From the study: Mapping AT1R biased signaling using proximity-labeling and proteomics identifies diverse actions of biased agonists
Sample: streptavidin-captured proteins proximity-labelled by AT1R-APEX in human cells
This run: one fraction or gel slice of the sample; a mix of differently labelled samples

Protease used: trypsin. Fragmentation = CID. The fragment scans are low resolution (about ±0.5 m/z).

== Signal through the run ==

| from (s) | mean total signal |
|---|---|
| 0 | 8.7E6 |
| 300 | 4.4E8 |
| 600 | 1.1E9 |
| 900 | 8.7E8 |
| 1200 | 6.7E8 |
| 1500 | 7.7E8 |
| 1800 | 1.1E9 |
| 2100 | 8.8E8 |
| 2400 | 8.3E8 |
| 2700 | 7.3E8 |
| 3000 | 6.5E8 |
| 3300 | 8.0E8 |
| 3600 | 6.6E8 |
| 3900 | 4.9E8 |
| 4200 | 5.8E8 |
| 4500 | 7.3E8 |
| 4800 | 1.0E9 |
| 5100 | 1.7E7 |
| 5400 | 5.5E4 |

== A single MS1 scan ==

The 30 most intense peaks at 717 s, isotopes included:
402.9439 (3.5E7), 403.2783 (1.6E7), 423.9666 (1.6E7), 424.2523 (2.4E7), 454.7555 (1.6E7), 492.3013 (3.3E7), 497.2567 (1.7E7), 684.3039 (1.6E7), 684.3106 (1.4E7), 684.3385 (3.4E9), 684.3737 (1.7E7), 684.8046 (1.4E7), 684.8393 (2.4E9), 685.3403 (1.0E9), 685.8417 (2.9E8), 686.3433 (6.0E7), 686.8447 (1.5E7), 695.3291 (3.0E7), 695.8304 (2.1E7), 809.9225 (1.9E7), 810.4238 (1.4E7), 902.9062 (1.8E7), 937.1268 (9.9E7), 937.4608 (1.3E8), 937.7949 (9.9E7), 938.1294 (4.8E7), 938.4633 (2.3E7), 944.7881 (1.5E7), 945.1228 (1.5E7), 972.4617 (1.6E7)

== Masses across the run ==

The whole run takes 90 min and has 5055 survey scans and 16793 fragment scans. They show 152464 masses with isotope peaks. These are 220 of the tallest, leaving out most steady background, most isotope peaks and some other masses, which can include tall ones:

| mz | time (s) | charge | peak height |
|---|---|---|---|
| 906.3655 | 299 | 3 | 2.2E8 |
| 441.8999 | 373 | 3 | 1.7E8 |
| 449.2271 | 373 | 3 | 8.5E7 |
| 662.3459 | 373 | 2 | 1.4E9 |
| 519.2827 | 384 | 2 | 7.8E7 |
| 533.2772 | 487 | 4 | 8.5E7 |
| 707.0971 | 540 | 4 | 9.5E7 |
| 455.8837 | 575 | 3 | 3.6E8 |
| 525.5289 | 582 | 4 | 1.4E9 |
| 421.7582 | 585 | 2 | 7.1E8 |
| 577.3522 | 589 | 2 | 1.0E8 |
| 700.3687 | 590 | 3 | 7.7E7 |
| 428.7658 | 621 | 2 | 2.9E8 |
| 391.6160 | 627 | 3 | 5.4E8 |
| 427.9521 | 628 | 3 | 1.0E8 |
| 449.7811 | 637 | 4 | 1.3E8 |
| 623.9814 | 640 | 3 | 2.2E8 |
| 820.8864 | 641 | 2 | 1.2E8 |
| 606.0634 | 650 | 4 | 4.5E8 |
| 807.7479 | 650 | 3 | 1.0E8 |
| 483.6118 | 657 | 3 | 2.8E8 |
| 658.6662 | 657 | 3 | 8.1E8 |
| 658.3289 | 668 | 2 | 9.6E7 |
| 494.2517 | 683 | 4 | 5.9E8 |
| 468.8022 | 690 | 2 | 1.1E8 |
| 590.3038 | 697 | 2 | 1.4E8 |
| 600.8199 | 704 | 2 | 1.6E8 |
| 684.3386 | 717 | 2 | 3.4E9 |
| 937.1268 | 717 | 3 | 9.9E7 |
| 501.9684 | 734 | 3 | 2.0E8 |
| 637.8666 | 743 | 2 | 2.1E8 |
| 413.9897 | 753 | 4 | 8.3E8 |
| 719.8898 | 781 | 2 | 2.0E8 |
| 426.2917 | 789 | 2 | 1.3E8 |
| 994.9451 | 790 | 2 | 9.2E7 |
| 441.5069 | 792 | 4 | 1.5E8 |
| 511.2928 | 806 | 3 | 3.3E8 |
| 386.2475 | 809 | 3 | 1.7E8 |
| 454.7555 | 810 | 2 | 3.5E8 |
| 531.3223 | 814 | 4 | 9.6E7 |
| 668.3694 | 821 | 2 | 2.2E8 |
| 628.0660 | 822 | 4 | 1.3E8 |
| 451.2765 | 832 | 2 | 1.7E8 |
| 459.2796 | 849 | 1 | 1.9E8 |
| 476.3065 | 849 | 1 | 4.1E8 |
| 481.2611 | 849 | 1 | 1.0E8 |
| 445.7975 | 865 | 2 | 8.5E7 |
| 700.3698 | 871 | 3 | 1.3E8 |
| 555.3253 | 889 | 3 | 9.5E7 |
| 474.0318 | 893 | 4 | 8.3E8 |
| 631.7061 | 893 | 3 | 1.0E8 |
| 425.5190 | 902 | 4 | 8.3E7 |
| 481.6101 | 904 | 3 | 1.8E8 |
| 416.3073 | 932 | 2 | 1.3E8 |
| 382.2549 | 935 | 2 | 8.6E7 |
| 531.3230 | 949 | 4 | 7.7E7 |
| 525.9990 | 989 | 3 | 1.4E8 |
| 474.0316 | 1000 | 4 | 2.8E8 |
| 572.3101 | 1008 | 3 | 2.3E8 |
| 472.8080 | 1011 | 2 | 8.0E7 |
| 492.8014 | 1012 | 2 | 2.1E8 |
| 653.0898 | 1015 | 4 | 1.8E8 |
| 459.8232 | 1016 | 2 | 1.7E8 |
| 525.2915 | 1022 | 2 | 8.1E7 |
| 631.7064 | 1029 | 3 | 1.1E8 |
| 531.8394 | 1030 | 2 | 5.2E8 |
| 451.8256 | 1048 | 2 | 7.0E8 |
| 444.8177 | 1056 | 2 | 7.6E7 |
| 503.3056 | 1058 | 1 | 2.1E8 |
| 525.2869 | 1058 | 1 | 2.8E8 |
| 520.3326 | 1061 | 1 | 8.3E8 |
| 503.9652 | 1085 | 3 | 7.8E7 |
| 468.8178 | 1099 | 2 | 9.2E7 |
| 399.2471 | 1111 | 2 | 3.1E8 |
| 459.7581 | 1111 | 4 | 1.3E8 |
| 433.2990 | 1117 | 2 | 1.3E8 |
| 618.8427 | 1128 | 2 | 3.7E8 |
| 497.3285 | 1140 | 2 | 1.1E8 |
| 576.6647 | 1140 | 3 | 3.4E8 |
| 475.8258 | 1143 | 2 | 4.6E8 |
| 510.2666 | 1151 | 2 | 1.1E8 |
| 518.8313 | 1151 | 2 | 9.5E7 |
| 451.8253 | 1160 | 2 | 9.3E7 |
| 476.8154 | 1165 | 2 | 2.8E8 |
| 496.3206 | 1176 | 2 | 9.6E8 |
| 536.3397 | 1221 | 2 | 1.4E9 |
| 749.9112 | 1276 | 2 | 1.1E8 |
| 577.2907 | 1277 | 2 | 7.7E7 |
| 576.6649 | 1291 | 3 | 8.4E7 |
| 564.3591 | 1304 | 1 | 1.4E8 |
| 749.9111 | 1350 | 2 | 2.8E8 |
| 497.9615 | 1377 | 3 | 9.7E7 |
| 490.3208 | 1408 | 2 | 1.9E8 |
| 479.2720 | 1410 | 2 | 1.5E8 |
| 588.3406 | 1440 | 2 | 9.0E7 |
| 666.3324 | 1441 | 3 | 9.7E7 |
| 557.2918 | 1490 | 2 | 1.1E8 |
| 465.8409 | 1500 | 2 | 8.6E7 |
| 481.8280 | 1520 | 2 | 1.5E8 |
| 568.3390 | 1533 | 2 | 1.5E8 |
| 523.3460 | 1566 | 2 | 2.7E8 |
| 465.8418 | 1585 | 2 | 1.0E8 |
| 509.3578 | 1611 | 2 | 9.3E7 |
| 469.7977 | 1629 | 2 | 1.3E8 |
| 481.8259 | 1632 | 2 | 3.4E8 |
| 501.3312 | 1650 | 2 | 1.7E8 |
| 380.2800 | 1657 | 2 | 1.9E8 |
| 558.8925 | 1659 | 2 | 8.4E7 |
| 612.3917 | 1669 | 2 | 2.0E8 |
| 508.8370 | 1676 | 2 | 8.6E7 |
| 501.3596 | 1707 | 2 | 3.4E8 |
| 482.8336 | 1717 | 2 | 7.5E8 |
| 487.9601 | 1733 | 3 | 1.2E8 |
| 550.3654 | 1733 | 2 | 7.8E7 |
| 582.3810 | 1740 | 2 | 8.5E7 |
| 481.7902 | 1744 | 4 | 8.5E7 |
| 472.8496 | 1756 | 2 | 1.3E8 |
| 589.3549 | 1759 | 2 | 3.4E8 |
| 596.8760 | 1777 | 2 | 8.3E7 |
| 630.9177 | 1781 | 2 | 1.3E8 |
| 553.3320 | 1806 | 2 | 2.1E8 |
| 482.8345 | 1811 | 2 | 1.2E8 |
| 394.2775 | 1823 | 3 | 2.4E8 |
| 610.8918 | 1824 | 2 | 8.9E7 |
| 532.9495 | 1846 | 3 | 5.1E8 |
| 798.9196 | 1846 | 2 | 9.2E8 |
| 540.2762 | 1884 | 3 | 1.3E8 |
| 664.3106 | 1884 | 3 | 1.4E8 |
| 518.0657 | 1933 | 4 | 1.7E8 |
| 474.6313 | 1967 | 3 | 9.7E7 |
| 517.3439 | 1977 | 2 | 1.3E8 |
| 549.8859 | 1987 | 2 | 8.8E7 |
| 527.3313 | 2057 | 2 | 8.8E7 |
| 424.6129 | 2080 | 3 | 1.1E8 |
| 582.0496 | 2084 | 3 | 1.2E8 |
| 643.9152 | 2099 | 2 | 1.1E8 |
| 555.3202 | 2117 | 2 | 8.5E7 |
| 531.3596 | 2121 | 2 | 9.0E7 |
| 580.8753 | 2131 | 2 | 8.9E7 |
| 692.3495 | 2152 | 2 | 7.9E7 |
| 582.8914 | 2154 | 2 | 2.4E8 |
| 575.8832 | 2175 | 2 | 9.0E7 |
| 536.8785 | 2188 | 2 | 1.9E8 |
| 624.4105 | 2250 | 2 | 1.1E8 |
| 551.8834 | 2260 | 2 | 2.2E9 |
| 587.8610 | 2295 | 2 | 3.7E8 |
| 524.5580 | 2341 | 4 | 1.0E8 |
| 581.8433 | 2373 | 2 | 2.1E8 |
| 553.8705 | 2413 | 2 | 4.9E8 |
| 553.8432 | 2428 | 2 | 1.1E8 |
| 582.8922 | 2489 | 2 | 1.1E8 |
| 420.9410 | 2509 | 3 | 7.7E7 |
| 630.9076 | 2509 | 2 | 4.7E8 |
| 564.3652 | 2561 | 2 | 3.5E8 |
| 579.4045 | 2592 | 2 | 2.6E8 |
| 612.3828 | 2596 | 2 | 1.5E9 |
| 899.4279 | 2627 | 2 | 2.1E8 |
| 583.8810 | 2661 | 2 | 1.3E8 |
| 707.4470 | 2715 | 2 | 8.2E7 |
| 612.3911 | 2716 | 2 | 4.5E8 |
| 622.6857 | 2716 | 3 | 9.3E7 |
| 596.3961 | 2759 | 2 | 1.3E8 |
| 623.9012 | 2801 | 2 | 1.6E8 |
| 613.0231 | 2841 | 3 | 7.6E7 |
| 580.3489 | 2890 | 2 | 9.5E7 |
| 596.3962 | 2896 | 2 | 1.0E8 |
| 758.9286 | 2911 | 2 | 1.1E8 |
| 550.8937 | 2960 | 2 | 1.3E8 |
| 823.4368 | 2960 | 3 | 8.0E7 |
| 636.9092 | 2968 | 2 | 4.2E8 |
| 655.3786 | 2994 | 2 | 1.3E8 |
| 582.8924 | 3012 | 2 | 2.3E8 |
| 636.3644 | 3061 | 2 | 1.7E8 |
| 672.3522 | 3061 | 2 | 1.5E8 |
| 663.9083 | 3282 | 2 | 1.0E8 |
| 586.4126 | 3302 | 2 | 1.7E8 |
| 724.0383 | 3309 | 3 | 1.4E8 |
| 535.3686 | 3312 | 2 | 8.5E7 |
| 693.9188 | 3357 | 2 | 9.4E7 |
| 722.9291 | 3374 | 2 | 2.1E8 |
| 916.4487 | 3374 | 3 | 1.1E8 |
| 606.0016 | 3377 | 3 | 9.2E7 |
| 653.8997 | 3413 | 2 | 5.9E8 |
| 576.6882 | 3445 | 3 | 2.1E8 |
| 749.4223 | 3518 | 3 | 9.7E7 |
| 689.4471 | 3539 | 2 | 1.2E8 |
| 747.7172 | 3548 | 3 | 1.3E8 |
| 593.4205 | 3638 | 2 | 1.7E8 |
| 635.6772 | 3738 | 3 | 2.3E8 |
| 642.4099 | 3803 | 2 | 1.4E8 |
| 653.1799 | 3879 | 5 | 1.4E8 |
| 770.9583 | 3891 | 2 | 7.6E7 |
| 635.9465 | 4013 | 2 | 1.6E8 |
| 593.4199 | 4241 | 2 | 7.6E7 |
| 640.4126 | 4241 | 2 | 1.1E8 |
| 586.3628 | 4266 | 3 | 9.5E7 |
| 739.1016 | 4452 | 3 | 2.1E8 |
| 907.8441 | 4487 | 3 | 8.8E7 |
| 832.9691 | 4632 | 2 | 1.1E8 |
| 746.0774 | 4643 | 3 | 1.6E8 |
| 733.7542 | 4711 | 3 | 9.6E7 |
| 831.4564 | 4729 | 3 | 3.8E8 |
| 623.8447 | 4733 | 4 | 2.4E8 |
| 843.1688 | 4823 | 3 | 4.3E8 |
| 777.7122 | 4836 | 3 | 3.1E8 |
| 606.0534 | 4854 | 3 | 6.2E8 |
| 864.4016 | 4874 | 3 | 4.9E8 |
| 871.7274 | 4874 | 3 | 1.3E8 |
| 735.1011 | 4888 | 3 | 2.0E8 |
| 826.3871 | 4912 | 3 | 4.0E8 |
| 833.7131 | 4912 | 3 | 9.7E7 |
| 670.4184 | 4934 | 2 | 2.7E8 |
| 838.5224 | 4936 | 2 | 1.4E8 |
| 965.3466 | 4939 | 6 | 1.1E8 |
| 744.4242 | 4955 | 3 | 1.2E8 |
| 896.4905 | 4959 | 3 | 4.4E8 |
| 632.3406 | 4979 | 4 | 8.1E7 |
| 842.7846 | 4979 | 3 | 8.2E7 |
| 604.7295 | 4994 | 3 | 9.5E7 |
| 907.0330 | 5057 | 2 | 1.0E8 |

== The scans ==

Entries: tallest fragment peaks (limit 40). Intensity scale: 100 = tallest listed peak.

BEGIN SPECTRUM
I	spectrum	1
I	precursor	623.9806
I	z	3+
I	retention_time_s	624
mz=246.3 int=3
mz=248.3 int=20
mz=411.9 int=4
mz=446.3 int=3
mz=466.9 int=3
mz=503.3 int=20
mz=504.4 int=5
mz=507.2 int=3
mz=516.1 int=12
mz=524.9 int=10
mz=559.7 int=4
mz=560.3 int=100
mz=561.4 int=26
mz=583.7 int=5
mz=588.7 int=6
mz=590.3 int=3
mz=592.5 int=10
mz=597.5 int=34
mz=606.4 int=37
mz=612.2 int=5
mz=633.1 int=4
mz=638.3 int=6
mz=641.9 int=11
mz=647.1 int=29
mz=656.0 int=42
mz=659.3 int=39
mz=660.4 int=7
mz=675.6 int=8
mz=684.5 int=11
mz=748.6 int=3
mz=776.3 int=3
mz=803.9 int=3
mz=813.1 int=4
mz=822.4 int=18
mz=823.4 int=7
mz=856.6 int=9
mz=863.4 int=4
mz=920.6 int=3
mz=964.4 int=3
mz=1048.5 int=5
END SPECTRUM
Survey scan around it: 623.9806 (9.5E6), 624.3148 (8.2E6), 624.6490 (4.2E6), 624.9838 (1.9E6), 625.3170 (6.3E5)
Putative peptide: (+229.16)-SATTWSGQYVGGAEAR
Confidence in the match: 99%
Close rivals: none found
From: Streptavidin (P22629, Streptomyces avidinii), a common contaminant
Identified fragments: y2 at 246.3 | y8++ at 411.9 | y4 at 446.3 | y5 at 503.3 | b8++ at 524.9 | y6 at 560.3 | y6 13C at 561.4 | b4 at 590.3 | b9-H2O++ at 597.5 | b9++ at 606.4 | b10++ at 656.0 | y7 at 659.3 | y7 13C at 660.4 | b11++ at 684.5 | b13++ at 748.6 | b5 at 776.3 | b14-H2O++ at 803.9 | b14++ at 813.1 | y8 at 822.4 | y8 13C at 823.4 | b6 at 863.4 | b7 at 920.6 | b8 at 1048.5

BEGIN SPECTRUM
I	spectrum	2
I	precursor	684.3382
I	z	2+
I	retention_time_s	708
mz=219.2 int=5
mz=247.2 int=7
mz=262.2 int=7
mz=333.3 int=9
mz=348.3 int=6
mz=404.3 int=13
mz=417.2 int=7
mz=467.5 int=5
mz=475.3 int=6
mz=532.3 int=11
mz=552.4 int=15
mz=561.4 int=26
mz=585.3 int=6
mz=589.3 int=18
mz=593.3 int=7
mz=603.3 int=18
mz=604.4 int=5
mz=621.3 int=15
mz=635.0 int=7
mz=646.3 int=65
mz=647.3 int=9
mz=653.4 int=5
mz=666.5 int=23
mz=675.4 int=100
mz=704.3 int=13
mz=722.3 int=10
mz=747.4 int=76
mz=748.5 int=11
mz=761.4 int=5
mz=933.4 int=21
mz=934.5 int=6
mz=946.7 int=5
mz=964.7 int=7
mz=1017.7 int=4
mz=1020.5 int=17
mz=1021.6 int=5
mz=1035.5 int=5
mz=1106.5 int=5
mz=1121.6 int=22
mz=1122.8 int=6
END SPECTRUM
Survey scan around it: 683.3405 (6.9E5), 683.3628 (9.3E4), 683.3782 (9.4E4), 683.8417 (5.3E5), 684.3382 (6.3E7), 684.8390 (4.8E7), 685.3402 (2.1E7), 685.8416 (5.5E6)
Putative peptide: VFTSWTGGGAAASR
Confidence in the match: 99%
Close rivals: none found
From: Protease 1 (P15636, Achromobacter lyticus), a common contaminant
Identified fragments: a2 at 219.2 | b2 at 247.2 | y2 at 262.2 | y3 at 333.3 | b3 at 348.3 | y4 at 404.3 | b4-H2O at 417.2 | y10++ at 467.5 | y5 at 475.3 | y6 at 532.3 | y12-H2O++ at 552.4 | y12++ at 561.4 | y7 at 589.3 | a5 at 593.3 | b5-H2O at 603.3 | b5-H2O 13C at 604.4 | b5 at 621.3 | y13++ at 635.0 | y8 at 646.3 | y8 13C at 647.3 | p-H2O++ at 675.4 | b6-H2O at 704.3 | b6 at 722.3 | y9 at 747.4 | y9 13C at 748.5 | b7-H2O at 761.4 | y10 at 933.4 | y10 13C at 934.5 | y11 at 1020.5 | y11 13C at 1021.6 | b11 at 1035.5 | b12 at 1106.5 | y12 at 1121.6 | y12 13C at 1122.8

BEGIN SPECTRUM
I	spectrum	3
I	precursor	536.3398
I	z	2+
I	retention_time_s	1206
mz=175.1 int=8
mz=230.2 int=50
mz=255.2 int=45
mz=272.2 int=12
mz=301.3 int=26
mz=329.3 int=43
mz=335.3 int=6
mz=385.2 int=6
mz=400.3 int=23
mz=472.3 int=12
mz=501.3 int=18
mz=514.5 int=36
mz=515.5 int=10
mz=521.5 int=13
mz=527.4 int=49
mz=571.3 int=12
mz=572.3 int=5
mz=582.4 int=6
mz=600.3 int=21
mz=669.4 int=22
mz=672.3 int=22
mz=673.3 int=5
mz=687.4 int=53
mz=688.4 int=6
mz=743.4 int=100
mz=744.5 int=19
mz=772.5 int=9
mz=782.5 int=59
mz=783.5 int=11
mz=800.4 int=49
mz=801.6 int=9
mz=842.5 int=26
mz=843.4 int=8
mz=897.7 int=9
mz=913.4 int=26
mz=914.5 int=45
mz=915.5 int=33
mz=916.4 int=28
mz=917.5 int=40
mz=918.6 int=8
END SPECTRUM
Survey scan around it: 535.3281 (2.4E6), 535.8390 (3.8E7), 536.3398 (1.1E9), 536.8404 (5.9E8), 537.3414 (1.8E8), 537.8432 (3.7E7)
Putative peptide: (+229.16)-VATVSLPR
Confidence in the match: 99%
Close rivals: none found
From: Trypsin (P00761, Sus scrofa), a common contaminant
Identified fragments: y1 at 175.1 | y2 at 272.2 | a1 at 301.3 | b1 at 329.3 | y3 at 385.2 | b2 at 400.3 | y4 at 472.3 | b3 at 501.3 | p-H2O++ at 527.4 | y5 at 571.3 | y5 13C at 572.3 | b4-H2O at 582.4 | b4 at 600.3 | b5-H2O at 669.4 | y6 at 672.3 | y6 13C at 673.3 | b5 at 687.4 | b5 13C at 688.4 | y7 at 743.4 | y7 13C at 744.5 | a6 at 772.5 | b6-H2O at 782.5 | b6-H2O 13C at 783.5 | b6 at 800.4 | b6 13C at 801.6

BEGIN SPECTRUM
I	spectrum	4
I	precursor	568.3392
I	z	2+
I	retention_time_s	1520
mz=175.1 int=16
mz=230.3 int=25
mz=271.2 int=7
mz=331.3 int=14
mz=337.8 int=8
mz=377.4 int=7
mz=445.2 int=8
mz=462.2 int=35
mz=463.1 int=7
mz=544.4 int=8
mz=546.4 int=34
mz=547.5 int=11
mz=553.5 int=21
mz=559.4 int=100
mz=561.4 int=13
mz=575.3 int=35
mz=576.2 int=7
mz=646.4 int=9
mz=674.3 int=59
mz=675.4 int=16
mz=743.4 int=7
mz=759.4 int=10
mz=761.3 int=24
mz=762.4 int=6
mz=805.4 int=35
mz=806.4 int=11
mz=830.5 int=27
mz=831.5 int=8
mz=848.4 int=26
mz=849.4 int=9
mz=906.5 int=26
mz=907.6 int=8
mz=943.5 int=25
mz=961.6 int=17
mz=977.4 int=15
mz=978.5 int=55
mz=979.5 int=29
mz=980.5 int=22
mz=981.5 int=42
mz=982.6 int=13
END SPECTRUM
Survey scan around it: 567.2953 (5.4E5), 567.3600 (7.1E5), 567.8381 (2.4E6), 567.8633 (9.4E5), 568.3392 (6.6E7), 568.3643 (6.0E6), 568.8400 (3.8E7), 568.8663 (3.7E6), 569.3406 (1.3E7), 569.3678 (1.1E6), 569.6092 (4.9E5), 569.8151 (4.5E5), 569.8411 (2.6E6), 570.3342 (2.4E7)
Putative peptide: (+229.16)-TMLVSSLR
Confidence in the match: 99%
Close rivals: none found
From: Pyruvate carboxylase, mitochondrial (PC, P11498)
Identified fragments: y1 at 175.1 | y2-NH3 at 271.2 | b1 at 331.3 | y6++ at 337.8 | y4-NH3 or b2-NH3 at 445.2 | y4 or b2 at 462.2 | y5-NH3 at 544.4 | p-H2O++ at 559.4 | y5 at 561.4 | b3 at 575.3 | b3 13C at 576.2 | a4 at 646.4 | y6 at 674.3 | y6 13C at 675.4 | b5-H2O at 743.4 | b5 at 761.3 | b5 13C at 762.4 | y7 at 805.4 | y7 13C at 806.4 | b6-H2O at 830.5 | b6-H2O 13C at 831.5 | b6 at 848.4 | b6 13C at 849.4 | b7-H2O at 943.5 | b7 at 961.6

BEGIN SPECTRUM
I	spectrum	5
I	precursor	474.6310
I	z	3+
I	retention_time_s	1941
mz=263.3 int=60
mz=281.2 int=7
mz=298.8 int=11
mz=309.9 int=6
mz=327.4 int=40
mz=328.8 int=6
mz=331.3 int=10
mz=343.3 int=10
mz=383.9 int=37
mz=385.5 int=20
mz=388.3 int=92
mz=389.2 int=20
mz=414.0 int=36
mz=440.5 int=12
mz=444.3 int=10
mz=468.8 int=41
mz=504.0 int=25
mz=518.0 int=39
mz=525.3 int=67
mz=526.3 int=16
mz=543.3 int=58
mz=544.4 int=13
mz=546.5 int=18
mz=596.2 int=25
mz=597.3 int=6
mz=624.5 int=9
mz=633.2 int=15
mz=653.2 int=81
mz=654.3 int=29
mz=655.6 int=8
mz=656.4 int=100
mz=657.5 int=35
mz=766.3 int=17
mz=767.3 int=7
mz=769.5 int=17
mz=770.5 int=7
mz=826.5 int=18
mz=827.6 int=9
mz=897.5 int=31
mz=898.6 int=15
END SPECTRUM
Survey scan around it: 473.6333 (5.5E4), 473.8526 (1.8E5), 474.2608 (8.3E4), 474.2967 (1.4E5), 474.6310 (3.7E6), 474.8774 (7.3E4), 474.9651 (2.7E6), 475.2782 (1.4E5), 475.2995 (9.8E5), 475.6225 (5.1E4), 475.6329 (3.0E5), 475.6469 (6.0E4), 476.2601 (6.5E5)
Putative peptide: (+229.16)-TLVLLGAHGVGR
Confidence in the match: 99%
Close rivals: none found
From: Peripheral plasma membrane protein CASK (CASK, O14936)
Identified fragments: y5++ at 263.3 | y6++ at 298.8 | y7++ at 327.4 | b4++ at 328.8 | b1 or y3 at 331.3 | y8++ at 383.9 | y4 at 388.3 | y4 13C at 389.2 | b6++ at 414.0 | y9++ or b7-H2O++ at 440.5 | b2 at 444.3 | p-H2O+++ at 468.8 | b8++ at 518.0 | y5 at 525.3 | y5 13C at 526.3 | b3 at 543.3 | b3 13C at 544.4 | y11++ or b9++ at 546.5 | y6 at 596.2 | y6 13C at 597.3 | b11++ at 624.5 | y7 at 653.2 | y7 13C at 654.3 | b4 at 656.4 | b4 13C at 657.5 | y8 at 766.3 | y8 13C at 767.3 | b5 at 769.5 | b5 13C at 770.5 | b6 at 826.5 | b6 13C at 827.6 | b7 at 897.5 | b7 13C at 898.6

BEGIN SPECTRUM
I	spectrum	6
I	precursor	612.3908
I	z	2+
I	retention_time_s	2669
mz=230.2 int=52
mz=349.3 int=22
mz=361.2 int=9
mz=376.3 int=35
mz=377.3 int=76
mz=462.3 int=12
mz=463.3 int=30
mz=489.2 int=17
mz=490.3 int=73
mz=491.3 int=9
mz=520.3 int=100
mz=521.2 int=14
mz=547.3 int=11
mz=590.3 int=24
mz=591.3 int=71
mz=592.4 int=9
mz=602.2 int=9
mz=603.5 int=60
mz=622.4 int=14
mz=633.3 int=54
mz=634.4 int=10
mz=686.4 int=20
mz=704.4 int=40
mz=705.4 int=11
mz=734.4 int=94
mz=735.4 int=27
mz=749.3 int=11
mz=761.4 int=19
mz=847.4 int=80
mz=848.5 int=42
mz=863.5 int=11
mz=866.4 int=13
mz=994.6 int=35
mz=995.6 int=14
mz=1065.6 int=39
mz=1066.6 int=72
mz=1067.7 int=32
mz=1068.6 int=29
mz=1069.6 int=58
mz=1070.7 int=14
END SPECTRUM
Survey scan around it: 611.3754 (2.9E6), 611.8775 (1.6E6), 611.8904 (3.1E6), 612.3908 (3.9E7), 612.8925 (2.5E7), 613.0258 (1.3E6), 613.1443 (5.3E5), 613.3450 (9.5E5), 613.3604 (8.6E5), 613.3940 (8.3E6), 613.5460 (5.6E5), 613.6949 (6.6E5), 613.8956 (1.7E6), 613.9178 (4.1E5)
Putative peptide: (+229.16)-FLTLGSK(+229.16)
Confidence in the match: 99%
Close rivals: none found
From: Band 4.1-like protein 3 (EPB41L3, Q9Y2J2) (or a close relative)
Identified fragments: a1 at 349.3 | y1 at 376.3 | b1 at 377.3 | a2 at 462.3 | y2 at 463.3 | b2 at 490.3 | b2 13C at 491.3 | y3 at 520.3 | y3 13C at 521.2 | b3 at 591.3 | b3 13C at 592.4 | p-H2O++ at 603.5 | y4 at 633.3 | y4 13C at 634.4 | b4-H2O at 686.4 | b4 at 704.4 | b4 13C at 705.4 | y5 at 734.4 | y5 13C at 735.4 | b5 at 761.4 | y6 at 847.4

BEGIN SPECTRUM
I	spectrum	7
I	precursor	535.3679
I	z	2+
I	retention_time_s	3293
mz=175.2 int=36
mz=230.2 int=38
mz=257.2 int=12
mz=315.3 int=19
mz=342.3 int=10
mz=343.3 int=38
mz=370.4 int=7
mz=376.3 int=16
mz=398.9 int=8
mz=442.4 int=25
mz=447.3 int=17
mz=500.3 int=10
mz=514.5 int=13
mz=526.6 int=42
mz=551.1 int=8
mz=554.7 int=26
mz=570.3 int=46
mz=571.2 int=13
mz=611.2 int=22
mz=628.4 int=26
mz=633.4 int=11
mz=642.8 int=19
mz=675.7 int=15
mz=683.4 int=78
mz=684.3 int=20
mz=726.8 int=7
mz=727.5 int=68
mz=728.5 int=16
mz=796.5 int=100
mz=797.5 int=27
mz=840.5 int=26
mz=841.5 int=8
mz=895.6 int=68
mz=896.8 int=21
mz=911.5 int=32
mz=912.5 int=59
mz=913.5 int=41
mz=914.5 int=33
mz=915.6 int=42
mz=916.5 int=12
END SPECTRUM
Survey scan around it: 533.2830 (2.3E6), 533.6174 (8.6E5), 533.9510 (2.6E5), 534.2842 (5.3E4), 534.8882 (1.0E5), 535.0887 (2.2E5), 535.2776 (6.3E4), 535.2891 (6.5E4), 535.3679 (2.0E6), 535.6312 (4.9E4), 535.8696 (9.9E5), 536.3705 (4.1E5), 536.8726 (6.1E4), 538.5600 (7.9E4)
Putative peptide: (+229.16)-LVQLLVR
Confidence in the match: 99%
Close rivals: none found
From: Catenin beta-1 (CTNNB1, P35222) (or a close relative)
Identified fragments: y1 at 175.2 | y2-NH3 at 257.2 | a1 at 315.3 | b1 at 343.3 | y3-NH3 at 370.4 | b2 at 442.4 | y4 at 500.3 | p-H2O++ at 526.6 | b3 at 570.3 | b3 13C at 571.2 | y5 at 628.4 | b4 at 683.4 | b4 13C at 684.3 | y6 at 727.5 | y6 13C at 728.5 | b5 at 796.5 | b5 13C at 797.5 | b6 at 895.6 | b6 13C at 896.8

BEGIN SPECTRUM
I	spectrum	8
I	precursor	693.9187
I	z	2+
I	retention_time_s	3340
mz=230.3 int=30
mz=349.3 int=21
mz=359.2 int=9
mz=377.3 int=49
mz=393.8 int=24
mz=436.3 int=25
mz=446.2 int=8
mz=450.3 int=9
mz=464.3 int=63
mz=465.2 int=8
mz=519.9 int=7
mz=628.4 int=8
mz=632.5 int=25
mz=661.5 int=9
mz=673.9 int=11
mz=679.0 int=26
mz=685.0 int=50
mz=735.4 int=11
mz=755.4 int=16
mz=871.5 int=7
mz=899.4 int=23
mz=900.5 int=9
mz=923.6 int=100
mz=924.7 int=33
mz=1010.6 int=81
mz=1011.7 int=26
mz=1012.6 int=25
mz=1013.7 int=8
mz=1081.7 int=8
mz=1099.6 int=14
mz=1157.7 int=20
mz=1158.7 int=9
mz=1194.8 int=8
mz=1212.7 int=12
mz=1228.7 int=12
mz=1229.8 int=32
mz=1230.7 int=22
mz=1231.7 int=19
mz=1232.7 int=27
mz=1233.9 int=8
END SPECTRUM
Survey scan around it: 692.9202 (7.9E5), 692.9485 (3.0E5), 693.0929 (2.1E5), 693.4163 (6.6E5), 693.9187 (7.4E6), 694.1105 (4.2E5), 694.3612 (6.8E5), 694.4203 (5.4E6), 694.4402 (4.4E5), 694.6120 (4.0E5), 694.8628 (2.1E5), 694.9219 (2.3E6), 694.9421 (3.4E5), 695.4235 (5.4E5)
Putative peptide: (+229.16)-FSPAGPILSIR
Confidence in the match: 99%
Close rivals: none found
From: Polyadenylate-binding protein 1 (PABPC1, P11940) (or a close relative)
Identified fragments: a1 at 349.3 | b1 at 377.3 | a2 at 436.3 | b2-H2O at 446.2 | b2 at 464.3 | b2 13C at 465.2 | b4 at 632.5 | p-H2O++ at 685.0 | y7 at 755.4 | a7 at 871.5 | b7 at 899.4 | b7 13C at 900.5 | y9 at 923.6 | y9 13C at 924.7 | y10 at 1010.6 | y10 13C at 1011.7 | b8 at 1012.6 | b8 13C at 1013.7 | b9-H2O at 1081.7 | b9 at 1099.6 | b10-H2O at 1194.8 | b10 at 1212.7

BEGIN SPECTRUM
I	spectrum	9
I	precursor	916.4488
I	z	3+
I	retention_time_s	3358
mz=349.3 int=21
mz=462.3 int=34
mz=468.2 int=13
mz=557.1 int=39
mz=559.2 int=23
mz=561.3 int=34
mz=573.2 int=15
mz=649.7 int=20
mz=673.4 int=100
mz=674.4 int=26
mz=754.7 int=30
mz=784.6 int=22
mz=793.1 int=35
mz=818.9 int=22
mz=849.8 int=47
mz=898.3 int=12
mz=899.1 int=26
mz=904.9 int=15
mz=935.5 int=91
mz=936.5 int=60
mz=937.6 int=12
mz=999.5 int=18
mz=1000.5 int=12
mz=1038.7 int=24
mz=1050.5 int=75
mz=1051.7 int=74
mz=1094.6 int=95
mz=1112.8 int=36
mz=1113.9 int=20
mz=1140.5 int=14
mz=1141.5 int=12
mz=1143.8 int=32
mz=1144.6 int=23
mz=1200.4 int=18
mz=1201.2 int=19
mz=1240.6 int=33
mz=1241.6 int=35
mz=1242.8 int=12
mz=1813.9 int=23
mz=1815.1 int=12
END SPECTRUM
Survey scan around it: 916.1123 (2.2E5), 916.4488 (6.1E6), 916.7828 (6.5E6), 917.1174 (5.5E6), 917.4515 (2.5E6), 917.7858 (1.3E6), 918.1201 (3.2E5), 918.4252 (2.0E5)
Putative peptide: (+229.16)-TDLNPDNLQGGDDLDPNYVLSSR
Confidence in the match: 90%
Close rivals: none found
From: Creatine kinase B-type (CKB, P12277)
Identified fragments: y3 at 349.3 | y4 at 462.3 | y8++ at 468.2 | b3 at 559.2 | y5 at 561.3 | b4 at 673.4 | b4 13C at 674.4 | y14++ at 754.7 | b13++ at 793.1 | b14++ at 849.8 | y8 at 935.5 | y8 13C at 936.5 | b7 at 999.5 | b7 13C at 1000.5 | y9 at 1050.5 | b19++ at 1143.8 | b20++ or y22-H2O++ at 1200.4 | b9 at 1240.6

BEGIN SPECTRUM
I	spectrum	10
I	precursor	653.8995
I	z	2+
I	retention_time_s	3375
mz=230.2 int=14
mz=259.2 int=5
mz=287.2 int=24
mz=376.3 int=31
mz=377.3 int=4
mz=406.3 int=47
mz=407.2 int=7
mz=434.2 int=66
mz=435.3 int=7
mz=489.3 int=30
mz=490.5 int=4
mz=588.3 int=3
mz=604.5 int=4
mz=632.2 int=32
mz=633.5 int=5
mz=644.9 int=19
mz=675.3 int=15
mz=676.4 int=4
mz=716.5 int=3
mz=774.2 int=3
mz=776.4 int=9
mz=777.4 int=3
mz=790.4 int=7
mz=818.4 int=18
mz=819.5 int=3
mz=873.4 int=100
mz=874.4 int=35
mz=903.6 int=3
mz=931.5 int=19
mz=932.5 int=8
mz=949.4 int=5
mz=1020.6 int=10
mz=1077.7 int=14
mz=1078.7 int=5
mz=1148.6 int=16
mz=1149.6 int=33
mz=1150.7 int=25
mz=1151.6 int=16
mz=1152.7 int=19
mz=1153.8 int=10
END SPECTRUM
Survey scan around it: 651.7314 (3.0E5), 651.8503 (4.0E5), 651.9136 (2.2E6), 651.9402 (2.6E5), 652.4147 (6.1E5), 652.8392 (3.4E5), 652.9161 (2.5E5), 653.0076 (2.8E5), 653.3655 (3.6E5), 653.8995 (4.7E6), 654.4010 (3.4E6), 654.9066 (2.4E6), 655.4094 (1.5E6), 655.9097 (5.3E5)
Putative peptide: (+229.16)-GFPTWLK(+229.16)
Confidence in the match: 99%
Close rivals: none found
From: Ezrin (EZR, P15311)
Identified fragments: a1 at 259.2 | b1 at 287.2 | y1 at 376.3 | y1 13C at 377.3 | a2 at 406.3 | b2 at 434.2 | b2 13C at 435.3 | y2 at 489.3 | y2 13C at 490.5 | b4 at 632.2 | p-H2O++ at 644.9 | y3 at 675.3 | y3 13C at 676.4 | y4 at 776.4 | y4 13C at 777.4 | a5 at 790.4 | b5 at 818.4 | b5 13C at 819.5 | y5 at 873.4 | y5 13C at 874.4 | b6 at 931.5 | b6 13C at 932.5 | y6 at 1020.6

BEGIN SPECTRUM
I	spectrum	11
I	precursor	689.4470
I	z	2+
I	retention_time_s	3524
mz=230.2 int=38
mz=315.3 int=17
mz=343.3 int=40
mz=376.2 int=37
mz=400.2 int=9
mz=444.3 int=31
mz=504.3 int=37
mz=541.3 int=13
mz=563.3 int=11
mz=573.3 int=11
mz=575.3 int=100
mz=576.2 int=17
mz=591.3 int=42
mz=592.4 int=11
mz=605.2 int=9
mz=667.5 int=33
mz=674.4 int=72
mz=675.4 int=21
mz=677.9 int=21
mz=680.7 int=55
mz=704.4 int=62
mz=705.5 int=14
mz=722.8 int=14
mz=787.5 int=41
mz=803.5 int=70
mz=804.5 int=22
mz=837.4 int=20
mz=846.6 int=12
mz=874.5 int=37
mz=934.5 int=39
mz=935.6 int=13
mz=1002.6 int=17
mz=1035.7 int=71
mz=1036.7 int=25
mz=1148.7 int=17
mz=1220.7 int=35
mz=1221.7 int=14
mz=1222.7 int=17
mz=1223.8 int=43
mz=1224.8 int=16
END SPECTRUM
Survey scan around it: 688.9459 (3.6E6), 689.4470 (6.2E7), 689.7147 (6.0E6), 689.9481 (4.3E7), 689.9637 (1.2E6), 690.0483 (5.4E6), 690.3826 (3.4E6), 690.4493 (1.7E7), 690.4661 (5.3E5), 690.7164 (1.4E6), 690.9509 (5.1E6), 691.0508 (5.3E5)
Putative peptide: (+229.16)-LTFLVAQK(+229.16)
Confidence in the match: 99%
Close rivals: none found
From: Acetyl-CoA carboxylase 1 (ACACA, Q13085)
Identified fragments: a1 at 315.3 | b1 at 343.3 | y1 at 376.2 | b2 at 444.3 | y2 at 504.3 | a3 at 563.3 | b3-H2O at 573.3 | y3 at 575.3 | y3 13C at 576.2 | b3 at 591.3 | b3 13C at 592.4 | y4 at 674.4 | y4 13C at 675.4 | p-H2O++ at 680.7 | b4 at 704.4 | b4 13C at 705.5 | y5 at 787.5 | b5 at 803.5 | b5 13C at 804.5 | a6 at 846.6 | b6 at 874.5 | y6 at 934.5 | y6 13C at 935.6 | b7 at 1002.6 | y7 at 1035.7 | y7 13C at 1036.7

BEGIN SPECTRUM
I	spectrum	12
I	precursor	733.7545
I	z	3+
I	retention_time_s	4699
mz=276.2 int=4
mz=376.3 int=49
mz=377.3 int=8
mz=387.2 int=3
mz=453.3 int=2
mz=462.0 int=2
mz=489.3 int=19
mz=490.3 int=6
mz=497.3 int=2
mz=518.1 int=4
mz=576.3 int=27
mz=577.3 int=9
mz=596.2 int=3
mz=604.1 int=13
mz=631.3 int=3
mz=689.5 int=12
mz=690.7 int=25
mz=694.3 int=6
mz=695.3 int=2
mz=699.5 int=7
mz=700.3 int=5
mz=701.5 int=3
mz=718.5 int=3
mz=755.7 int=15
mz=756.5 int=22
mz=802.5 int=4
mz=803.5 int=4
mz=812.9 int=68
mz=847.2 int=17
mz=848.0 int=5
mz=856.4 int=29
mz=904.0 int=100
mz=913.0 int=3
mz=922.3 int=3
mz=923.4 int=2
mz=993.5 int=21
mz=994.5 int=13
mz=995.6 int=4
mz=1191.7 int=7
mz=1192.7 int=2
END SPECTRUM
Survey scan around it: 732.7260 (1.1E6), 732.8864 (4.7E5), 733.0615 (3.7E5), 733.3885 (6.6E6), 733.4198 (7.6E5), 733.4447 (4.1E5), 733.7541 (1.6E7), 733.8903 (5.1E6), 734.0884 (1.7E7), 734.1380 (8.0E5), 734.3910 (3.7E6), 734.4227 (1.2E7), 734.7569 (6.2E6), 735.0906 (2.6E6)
Putative peptide: (+229.16)-VTYTPMAPGSYLISIK(+229.16)
Confidence in the match: 99%
Close rivals: none found
From: Filamin-A (FLNA, P21333)
Identified fragments: y1 at 376.3 | y1 13C at 377.3 | y2 at 489.3 | y2 13C at 490.3 | y3 at 576.3 | y3 13C at 577.3 | y9++ at 604.1 | y4 at 689.5 | b11-H2O++ or b11-NH3++ at 690.7 | b4 at 694.3 | b4 13C at 695.3 | b11++ at 699.5 | b12++ at 755.7 | y5 at 802.5 | b13++ at 812.9 | b14-H2O++ at 847.2 | b14++ at 856.4 | b6 at 922.3 | b6 13C at 923.4 | b7 at 993.5 | b7 13C at 994.5

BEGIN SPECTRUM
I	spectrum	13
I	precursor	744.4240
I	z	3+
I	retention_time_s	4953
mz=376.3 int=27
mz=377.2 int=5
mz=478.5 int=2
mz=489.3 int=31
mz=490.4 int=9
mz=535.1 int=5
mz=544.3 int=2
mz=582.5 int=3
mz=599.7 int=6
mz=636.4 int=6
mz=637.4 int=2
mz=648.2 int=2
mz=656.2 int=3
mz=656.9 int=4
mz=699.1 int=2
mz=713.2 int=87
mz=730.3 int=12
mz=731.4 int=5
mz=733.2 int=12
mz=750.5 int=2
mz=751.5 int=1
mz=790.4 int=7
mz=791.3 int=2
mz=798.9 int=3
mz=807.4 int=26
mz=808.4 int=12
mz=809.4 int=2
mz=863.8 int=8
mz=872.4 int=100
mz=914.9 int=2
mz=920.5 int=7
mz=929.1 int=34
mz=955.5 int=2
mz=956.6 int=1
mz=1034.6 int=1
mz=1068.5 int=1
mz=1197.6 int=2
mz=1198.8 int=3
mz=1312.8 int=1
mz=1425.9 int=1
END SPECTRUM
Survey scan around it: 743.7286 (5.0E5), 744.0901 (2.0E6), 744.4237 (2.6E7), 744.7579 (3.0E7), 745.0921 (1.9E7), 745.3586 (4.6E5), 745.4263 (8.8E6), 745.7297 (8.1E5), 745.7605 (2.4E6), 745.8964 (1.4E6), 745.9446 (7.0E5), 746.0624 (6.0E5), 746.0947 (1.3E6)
Putative peptide: (+229.16)-SLNWPQLENIGNFIK(+229.16)
Confidence in the match: 99%
Close rivals: none found
From: Calponin-3 (CNN3, Q15417)
Identified fragments: y1 at 376.3 | y1 13C at 377.2 | y2 at 489.3 | y2 13C at 490.4 | b3 at 544.3 | y8++ at 582.5 | y3 at 636.4 | y3 13C at 637.4 | b9++ at 656.2 | b10++ at 713.2 | b4 at 730.3 | b4 13C at 731.4 | y4 at 750.5 | y4 13C at 751.5 | y5 at 807.4 | y5 13C at 808.4 | b13++ at 872.4 | y6 at 920.5 | b6 at 955.5 | b6 13C at 956.6 | y7 at 1034.6 | b7 at 1068.5 | b8 at 1197.6

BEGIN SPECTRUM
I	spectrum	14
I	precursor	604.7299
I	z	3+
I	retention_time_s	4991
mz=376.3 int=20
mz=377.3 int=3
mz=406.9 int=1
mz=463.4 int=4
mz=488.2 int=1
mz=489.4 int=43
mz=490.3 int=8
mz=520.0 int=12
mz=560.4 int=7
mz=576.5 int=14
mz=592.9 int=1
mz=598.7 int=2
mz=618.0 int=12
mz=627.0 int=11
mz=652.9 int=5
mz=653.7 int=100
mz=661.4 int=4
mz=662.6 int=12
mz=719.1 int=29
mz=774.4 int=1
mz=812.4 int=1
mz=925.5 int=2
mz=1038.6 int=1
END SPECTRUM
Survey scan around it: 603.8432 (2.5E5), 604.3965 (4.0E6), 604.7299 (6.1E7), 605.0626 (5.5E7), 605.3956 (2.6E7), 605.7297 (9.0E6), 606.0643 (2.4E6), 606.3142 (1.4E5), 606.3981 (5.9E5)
Putative peptide: (+229.16)-NLQNLLILTAIK(+229.16)
Confidence in the match: 99%
Close rivals: none found
From: Clathrin heavy chain 1 (CLTC, Q00610) (or a close relative)
Identified fragments: y1 at 376.3 | y1 13C at 377.3 | b6++ at 463.4 | y2 at 489.4 | y2 13C at 490.3 | b7++ at 520.0 | y3 at 560.4 | b8++ at 576.5 | p-H2O+++ at 598.7 | b9-H2O++ at 618.0 | b9++ at 627.0 | b10-H2O++ at 653.7 | y4 at 661.4 | b10++ at 662.6 | b11++ at 719.1 | b5 at 812.4 | b6 at 925.5 | b7 at 1038.6

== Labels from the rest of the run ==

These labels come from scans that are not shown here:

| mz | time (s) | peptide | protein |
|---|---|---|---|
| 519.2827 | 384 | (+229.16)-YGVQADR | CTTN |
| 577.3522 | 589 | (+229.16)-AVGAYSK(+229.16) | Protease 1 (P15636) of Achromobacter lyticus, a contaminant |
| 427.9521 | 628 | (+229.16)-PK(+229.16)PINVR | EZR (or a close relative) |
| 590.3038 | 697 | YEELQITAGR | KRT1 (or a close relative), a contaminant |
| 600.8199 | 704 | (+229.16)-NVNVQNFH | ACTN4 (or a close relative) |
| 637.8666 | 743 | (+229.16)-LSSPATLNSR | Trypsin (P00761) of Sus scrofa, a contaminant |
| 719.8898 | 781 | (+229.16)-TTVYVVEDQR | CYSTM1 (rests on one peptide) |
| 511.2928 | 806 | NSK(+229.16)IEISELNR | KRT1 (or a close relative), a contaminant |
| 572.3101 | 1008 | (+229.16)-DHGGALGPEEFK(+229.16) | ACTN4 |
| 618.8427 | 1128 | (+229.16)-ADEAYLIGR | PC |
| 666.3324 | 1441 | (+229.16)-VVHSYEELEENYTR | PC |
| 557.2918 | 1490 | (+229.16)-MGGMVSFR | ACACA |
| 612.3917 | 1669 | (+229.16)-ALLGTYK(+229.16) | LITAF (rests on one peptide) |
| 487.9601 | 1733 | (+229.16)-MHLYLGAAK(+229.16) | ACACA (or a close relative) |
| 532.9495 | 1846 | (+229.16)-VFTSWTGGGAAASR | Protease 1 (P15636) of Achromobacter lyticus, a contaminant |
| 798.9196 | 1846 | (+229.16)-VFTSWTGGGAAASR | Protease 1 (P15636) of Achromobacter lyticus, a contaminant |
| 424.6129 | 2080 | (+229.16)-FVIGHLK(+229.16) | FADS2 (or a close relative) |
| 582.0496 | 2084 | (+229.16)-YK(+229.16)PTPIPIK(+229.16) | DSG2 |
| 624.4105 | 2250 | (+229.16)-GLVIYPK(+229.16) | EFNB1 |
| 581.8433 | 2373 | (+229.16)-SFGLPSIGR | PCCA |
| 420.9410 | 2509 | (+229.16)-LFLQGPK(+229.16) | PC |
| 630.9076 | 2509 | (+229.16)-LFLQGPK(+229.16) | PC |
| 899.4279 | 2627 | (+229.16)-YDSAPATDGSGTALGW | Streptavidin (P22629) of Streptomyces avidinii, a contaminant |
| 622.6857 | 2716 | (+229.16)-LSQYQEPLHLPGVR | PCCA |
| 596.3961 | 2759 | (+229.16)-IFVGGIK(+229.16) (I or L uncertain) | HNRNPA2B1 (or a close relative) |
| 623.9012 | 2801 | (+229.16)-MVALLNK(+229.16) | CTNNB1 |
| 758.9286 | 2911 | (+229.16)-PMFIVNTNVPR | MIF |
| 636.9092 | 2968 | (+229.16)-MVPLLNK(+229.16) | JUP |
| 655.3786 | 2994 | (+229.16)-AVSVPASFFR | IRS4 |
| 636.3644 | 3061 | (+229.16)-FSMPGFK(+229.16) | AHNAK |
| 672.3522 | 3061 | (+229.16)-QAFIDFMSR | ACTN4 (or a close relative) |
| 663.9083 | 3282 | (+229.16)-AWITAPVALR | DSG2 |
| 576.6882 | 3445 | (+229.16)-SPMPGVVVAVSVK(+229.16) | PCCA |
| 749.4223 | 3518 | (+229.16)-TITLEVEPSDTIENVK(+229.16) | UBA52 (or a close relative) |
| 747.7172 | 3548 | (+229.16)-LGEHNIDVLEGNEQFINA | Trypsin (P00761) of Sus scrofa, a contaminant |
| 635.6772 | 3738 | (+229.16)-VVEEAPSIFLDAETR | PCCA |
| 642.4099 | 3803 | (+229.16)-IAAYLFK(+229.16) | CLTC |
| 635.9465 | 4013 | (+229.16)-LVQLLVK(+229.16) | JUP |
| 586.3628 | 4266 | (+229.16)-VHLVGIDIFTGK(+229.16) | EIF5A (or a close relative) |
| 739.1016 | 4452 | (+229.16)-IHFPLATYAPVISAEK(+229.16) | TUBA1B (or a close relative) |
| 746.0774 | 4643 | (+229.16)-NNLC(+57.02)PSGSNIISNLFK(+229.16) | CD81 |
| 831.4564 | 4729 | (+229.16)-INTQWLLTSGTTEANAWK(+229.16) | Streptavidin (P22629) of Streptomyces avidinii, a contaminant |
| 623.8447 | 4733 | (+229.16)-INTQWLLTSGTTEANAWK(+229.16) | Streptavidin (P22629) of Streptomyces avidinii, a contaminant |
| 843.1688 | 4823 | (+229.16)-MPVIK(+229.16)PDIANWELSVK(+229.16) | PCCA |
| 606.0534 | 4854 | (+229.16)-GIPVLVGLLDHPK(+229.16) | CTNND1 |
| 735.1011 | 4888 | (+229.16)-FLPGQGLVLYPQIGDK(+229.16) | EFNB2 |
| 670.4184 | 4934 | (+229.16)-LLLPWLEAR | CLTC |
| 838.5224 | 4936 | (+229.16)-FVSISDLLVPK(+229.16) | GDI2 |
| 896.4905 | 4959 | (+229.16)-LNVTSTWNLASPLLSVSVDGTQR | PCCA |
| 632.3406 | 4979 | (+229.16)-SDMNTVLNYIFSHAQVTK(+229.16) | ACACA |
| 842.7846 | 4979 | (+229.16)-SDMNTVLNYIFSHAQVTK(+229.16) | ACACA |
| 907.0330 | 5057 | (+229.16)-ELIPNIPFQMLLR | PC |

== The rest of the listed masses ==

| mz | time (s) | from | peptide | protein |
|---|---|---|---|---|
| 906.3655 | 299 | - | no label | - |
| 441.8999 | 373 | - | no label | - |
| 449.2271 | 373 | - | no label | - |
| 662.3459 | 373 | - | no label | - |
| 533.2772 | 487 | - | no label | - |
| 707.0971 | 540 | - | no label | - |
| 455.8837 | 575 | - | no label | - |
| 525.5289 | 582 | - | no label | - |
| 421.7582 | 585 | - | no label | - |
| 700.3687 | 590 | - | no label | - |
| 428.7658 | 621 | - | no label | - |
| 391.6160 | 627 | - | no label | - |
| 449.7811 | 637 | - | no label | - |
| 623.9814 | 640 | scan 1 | (+229.16)-SATTWSGQYVGGAEAR | Streptavidin (P22629) of Streptomyces avidinii, a contaminant |
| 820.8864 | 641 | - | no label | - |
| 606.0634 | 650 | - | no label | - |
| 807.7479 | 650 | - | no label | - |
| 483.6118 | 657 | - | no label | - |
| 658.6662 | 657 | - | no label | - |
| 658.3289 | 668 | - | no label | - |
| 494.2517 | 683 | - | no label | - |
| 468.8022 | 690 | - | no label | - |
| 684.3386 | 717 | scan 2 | VFTSWTGGGAAASR | Protease 1 (P15636) of Achromobacter lyticus, a contaminant |
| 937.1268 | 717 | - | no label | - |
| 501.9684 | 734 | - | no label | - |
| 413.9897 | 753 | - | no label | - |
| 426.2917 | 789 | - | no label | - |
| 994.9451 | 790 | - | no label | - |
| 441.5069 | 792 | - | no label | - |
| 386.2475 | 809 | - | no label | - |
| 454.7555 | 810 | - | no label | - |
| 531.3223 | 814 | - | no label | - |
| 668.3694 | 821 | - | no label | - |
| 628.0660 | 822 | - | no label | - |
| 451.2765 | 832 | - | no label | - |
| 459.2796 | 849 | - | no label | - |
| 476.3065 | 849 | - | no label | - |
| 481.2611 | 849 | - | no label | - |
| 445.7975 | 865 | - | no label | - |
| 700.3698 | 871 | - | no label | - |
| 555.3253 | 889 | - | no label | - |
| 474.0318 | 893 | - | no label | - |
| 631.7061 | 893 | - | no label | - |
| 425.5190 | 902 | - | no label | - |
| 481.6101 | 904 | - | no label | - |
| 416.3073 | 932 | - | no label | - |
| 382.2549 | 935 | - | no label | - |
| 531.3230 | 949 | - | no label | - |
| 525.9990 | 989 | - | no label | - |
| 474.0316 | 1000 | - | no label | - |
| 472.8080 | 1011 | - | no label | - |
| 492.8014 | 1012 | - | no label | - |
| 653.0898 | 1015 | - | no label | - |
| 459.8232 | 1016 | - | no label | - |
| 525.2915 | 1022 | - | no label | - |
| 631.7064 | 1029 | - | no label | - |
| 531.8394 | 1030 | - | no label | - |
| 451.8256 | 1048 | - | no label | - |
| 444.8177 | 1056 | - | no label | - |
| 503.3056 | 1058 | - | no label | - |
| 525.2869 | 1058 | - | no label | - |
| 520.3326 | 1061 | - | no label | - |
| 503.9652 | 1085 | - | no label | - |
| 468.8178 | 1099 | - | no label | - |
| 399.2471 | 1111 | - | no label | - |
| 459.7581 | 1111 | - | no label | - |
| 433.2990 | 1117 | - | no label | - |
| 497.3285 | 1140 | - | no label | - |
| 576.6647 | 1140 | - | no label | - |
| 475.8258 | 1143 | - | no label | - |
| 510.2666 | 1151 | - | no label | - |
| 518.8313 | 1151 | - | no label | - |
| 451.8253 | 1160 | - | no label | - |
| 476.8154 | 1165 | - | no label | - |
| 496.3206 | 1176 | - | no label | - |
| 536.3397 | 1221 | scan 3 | (+229.16)-VATVSLPR | Trypsin (P00761) of Sus scrofa, a contaminant |
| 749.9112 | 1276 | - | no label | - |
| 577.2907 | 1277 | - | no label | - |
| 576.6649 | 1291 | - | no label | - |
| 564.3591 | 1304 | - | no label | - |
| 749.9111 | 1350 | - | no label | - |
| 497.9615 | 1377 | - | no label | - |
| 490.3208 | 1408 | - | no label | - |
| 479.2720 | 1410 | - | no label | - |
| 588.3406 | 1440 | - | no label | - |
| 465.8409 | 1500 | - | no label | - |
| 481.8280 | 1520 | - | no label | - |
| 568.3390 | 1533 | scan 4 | (+229.16)-TMLVSSLR | PC |
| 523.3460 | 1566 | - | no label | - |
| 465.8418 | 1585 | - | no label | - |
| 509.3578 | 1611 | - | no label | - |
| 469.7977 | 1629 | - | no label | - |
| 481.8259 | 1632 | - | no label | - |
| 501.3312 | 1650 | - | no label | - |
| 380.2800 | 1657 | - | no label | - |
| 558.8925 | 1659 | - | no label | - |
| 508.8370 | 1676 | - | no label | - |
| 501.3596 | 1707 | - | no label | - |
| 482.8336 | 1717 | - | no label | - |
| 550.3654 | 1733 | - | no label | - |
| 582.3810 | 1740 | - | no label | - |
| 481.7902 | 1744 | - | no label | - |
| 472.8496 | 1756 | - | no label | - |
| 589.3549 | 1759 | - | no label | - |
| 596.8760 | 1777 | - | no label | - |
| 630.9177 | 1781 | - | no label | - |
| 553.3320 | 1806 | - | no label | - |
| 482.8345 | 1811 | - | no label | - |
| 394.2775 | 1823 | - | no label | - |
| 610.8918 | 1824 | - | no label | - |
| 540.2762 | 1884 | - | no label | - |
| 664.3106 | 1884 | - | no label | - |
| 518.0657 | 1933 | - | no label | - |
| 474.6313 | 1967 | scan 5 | (+229.16)-TLVLLGAHGVGR | CASK |
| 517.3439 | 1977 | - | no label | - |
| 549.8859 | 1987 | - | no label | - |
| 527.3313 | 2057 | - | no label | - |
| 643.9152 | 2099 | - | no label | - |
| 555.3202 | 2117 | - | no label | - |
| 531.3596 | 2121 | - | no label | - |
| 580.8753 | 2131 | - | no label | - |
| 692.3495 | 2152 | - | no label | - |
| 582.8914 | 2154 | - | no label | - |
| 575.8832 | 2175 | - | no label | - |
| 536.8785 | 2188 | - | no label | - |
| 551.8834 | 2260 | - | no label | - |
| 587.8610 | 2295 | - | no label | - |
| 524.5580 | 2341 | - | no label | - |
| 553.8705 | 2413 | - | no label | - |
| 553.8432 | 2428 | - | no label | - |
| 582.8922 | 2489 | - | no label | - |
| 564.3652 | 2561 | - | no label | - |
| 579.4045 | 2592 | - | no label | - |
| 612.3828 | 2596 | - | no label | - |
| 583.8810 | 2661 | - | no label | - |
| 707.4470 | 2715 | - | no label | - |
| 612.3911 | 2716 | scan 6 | (+229.16)-FLTLGSK(+229.16) | EPB41L3 (or a close relative) |
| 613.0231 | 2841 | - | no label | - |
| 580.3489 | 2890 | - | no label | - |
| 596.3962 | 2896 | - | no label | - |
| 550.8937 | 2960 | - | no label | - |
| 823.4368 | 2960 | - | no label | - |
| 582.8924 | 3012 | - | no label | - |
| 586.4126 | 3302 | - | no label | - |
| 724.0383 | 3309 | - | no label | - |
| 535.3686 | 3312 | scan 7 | (+229.16)-LVQLLVR | CTNNB1 (or a close relative) |
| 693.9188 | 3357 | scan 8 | (+229.16)-FSPAGPILSIR | PABPC1 (or a close relative) |
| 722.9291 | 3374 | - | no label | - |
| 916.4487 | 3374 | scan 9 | (+229.16)-TDLNPDNLQGGDDLDPNYVLSSR | CKB |
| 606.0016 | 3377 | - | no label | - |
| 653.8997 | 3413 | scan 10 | (+229.16)-GFPTWLK(+229.16) | EZR |
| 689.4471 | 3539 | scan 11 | (+229.16)-LTFLVAQK(+229.16) | ACACA |
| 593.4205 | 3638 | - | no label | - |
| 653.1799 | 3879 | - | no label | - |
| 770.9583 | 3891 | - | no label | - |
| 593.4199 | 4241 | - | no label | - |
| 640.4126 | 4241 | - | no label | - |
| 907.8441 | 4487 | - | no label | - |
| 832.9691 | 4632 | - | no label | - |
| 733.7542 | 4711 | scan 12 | (+229.16)-VTYTPMAPGSYLISIK(+229.16) | FLNA |
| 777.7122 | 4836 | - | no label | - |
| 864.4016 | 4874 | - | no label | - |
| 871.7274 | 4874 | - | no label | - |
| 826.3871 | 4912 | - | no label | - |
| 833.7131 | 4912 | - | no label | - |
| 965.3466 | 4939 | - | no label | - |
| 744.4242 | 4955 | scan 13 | (+229.16)-SLNWPQLENIGNFIK(+229.16) | CNN3 |
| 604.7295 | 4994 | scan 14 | (+229.16)-NLQNLLILTAIK(+229.16) | CLTC (or a close relative) |

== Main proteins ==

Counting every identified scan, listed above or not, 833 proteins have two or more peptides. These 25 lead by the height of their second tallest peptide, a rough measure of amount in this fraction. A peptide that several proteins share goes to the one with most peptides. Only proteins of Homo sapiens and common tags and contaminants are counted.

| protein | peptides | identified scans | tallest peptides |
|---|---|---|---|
| Propionyl-CoA carboxylase alpha chain, mitochondrial (PCCA, P05165) | 47 | 79 | 4.4E8 4.3E8 2.3E8 |
| Pyruvate carboxylase, mitochondrial (PC, P11498) | 56 | 86 | 4.7E8 3.7E8 1.6E8 |
| Alpha-actinin-4 (ACTN4, O43707) | 45 | 78 | 7.9E8 2.3E8 1.6E8 |
| Streptavidin (P22629, Streptomyces avidinii), a common contaminant | 21 | 35 | 3.8E8 2.2E8 2.1E8 |
| Trypsin (P00761, Sus scrofa), a common contaminant | 14 | 24 | 1.4E9 2.1E8 1.3E8 |
| Junction plakoglobin (JUP, P14923) | 33 | 45 | 4.2E8 1.6E8 7.2E7 |
| Clathrin heavy chain 1 (CLTC, Q00610) | 34 | 48 | 2.7E8 1.4E8 9.5E7 |
| Keratin, type II cytoskeletal 1 (KRT1, P04264), a common contaminant | 23 | 31 | 3.3E8 1.4E8 5.0E7 |
| Acetyl-CoA carboxylase 1 (ACACA, Q13085) | 75 | 110 | 1.2E8 1.2E8 1.1E8 |
| Protease 1 (P15636, Achromobacter lyticus), a common contaminant | 15 | 75 | 3.4E9 1.0E8 7.4E7 |
| Ezrin (EZR, P15311) | 16 | 26 | 5.9E8 1.0E8 6.5E7 |
| Desmoglein-2 (DSG2, Q14126) | 10 | 12 | 1.2E8 1.0E8 3.3E7 |
| Band 4.1-like protein 3 (EPB41L3, Q9Y2J2) | 17 | 19 | 4.5E8 8.6E7 2.7E7 |
| Catenin beta-1 (CTNNB1, P35222) | 22 | 24 | 1.6E8 8.5E7 4.6E7 |
| Filamin-A (FLNA, P21333) | 55 | 67 | 9.6E7 8.1E7 5.8E7 |
| Actin, cytoplasmic 2 (ACTG1, P63261) | 21 | 34 | 2.4E8 7.6E7 5.0E7 |
| Src substrate cortactin (CTTN, Q14247) | 13 | 17 | 7.8E7 6.7E7 3.6E7 |
| Sodium/potassium-transporting ATPase subunit alpha-1 (ATP1A1, P05023) | 23 | 37 | 2.1E8 6.4E7 4.6E7 |
| Pyruvate kinase PKM (PKM, P14618) | 10 | 12 | 6.5E7 6.1E7 9.4E6 |
| Peripheral plasma membrane protein CASK (CASK, O14936) | 18 | 22 | 9.7E7 5.7E7 4.4E7 |
| Tyrosine-protein kinase Yes (YES1, P07947) | 7 | 8 | 5.9E7 5.5E7 8.7E6 |
| Ras-related protein Ral-A (RALA, P11233) | 3 | 4 | 5.8E7 5.3E7 6.0E6 |
| Heat shock protein HSP 90-alpha (HSP90AA1, P07900) | 15 | 23 | 7.1E7 5.2E7 3.2E7 |
| Catenin delta-1 (CTNND1, O60716) | 21 | 27 | 6.2E8 5.0E7 3.9E7 |
| Creatine kinase B-type (CKB, P12277) | 12 | 16 | 1.1E8 5.0E7 3.7E7 |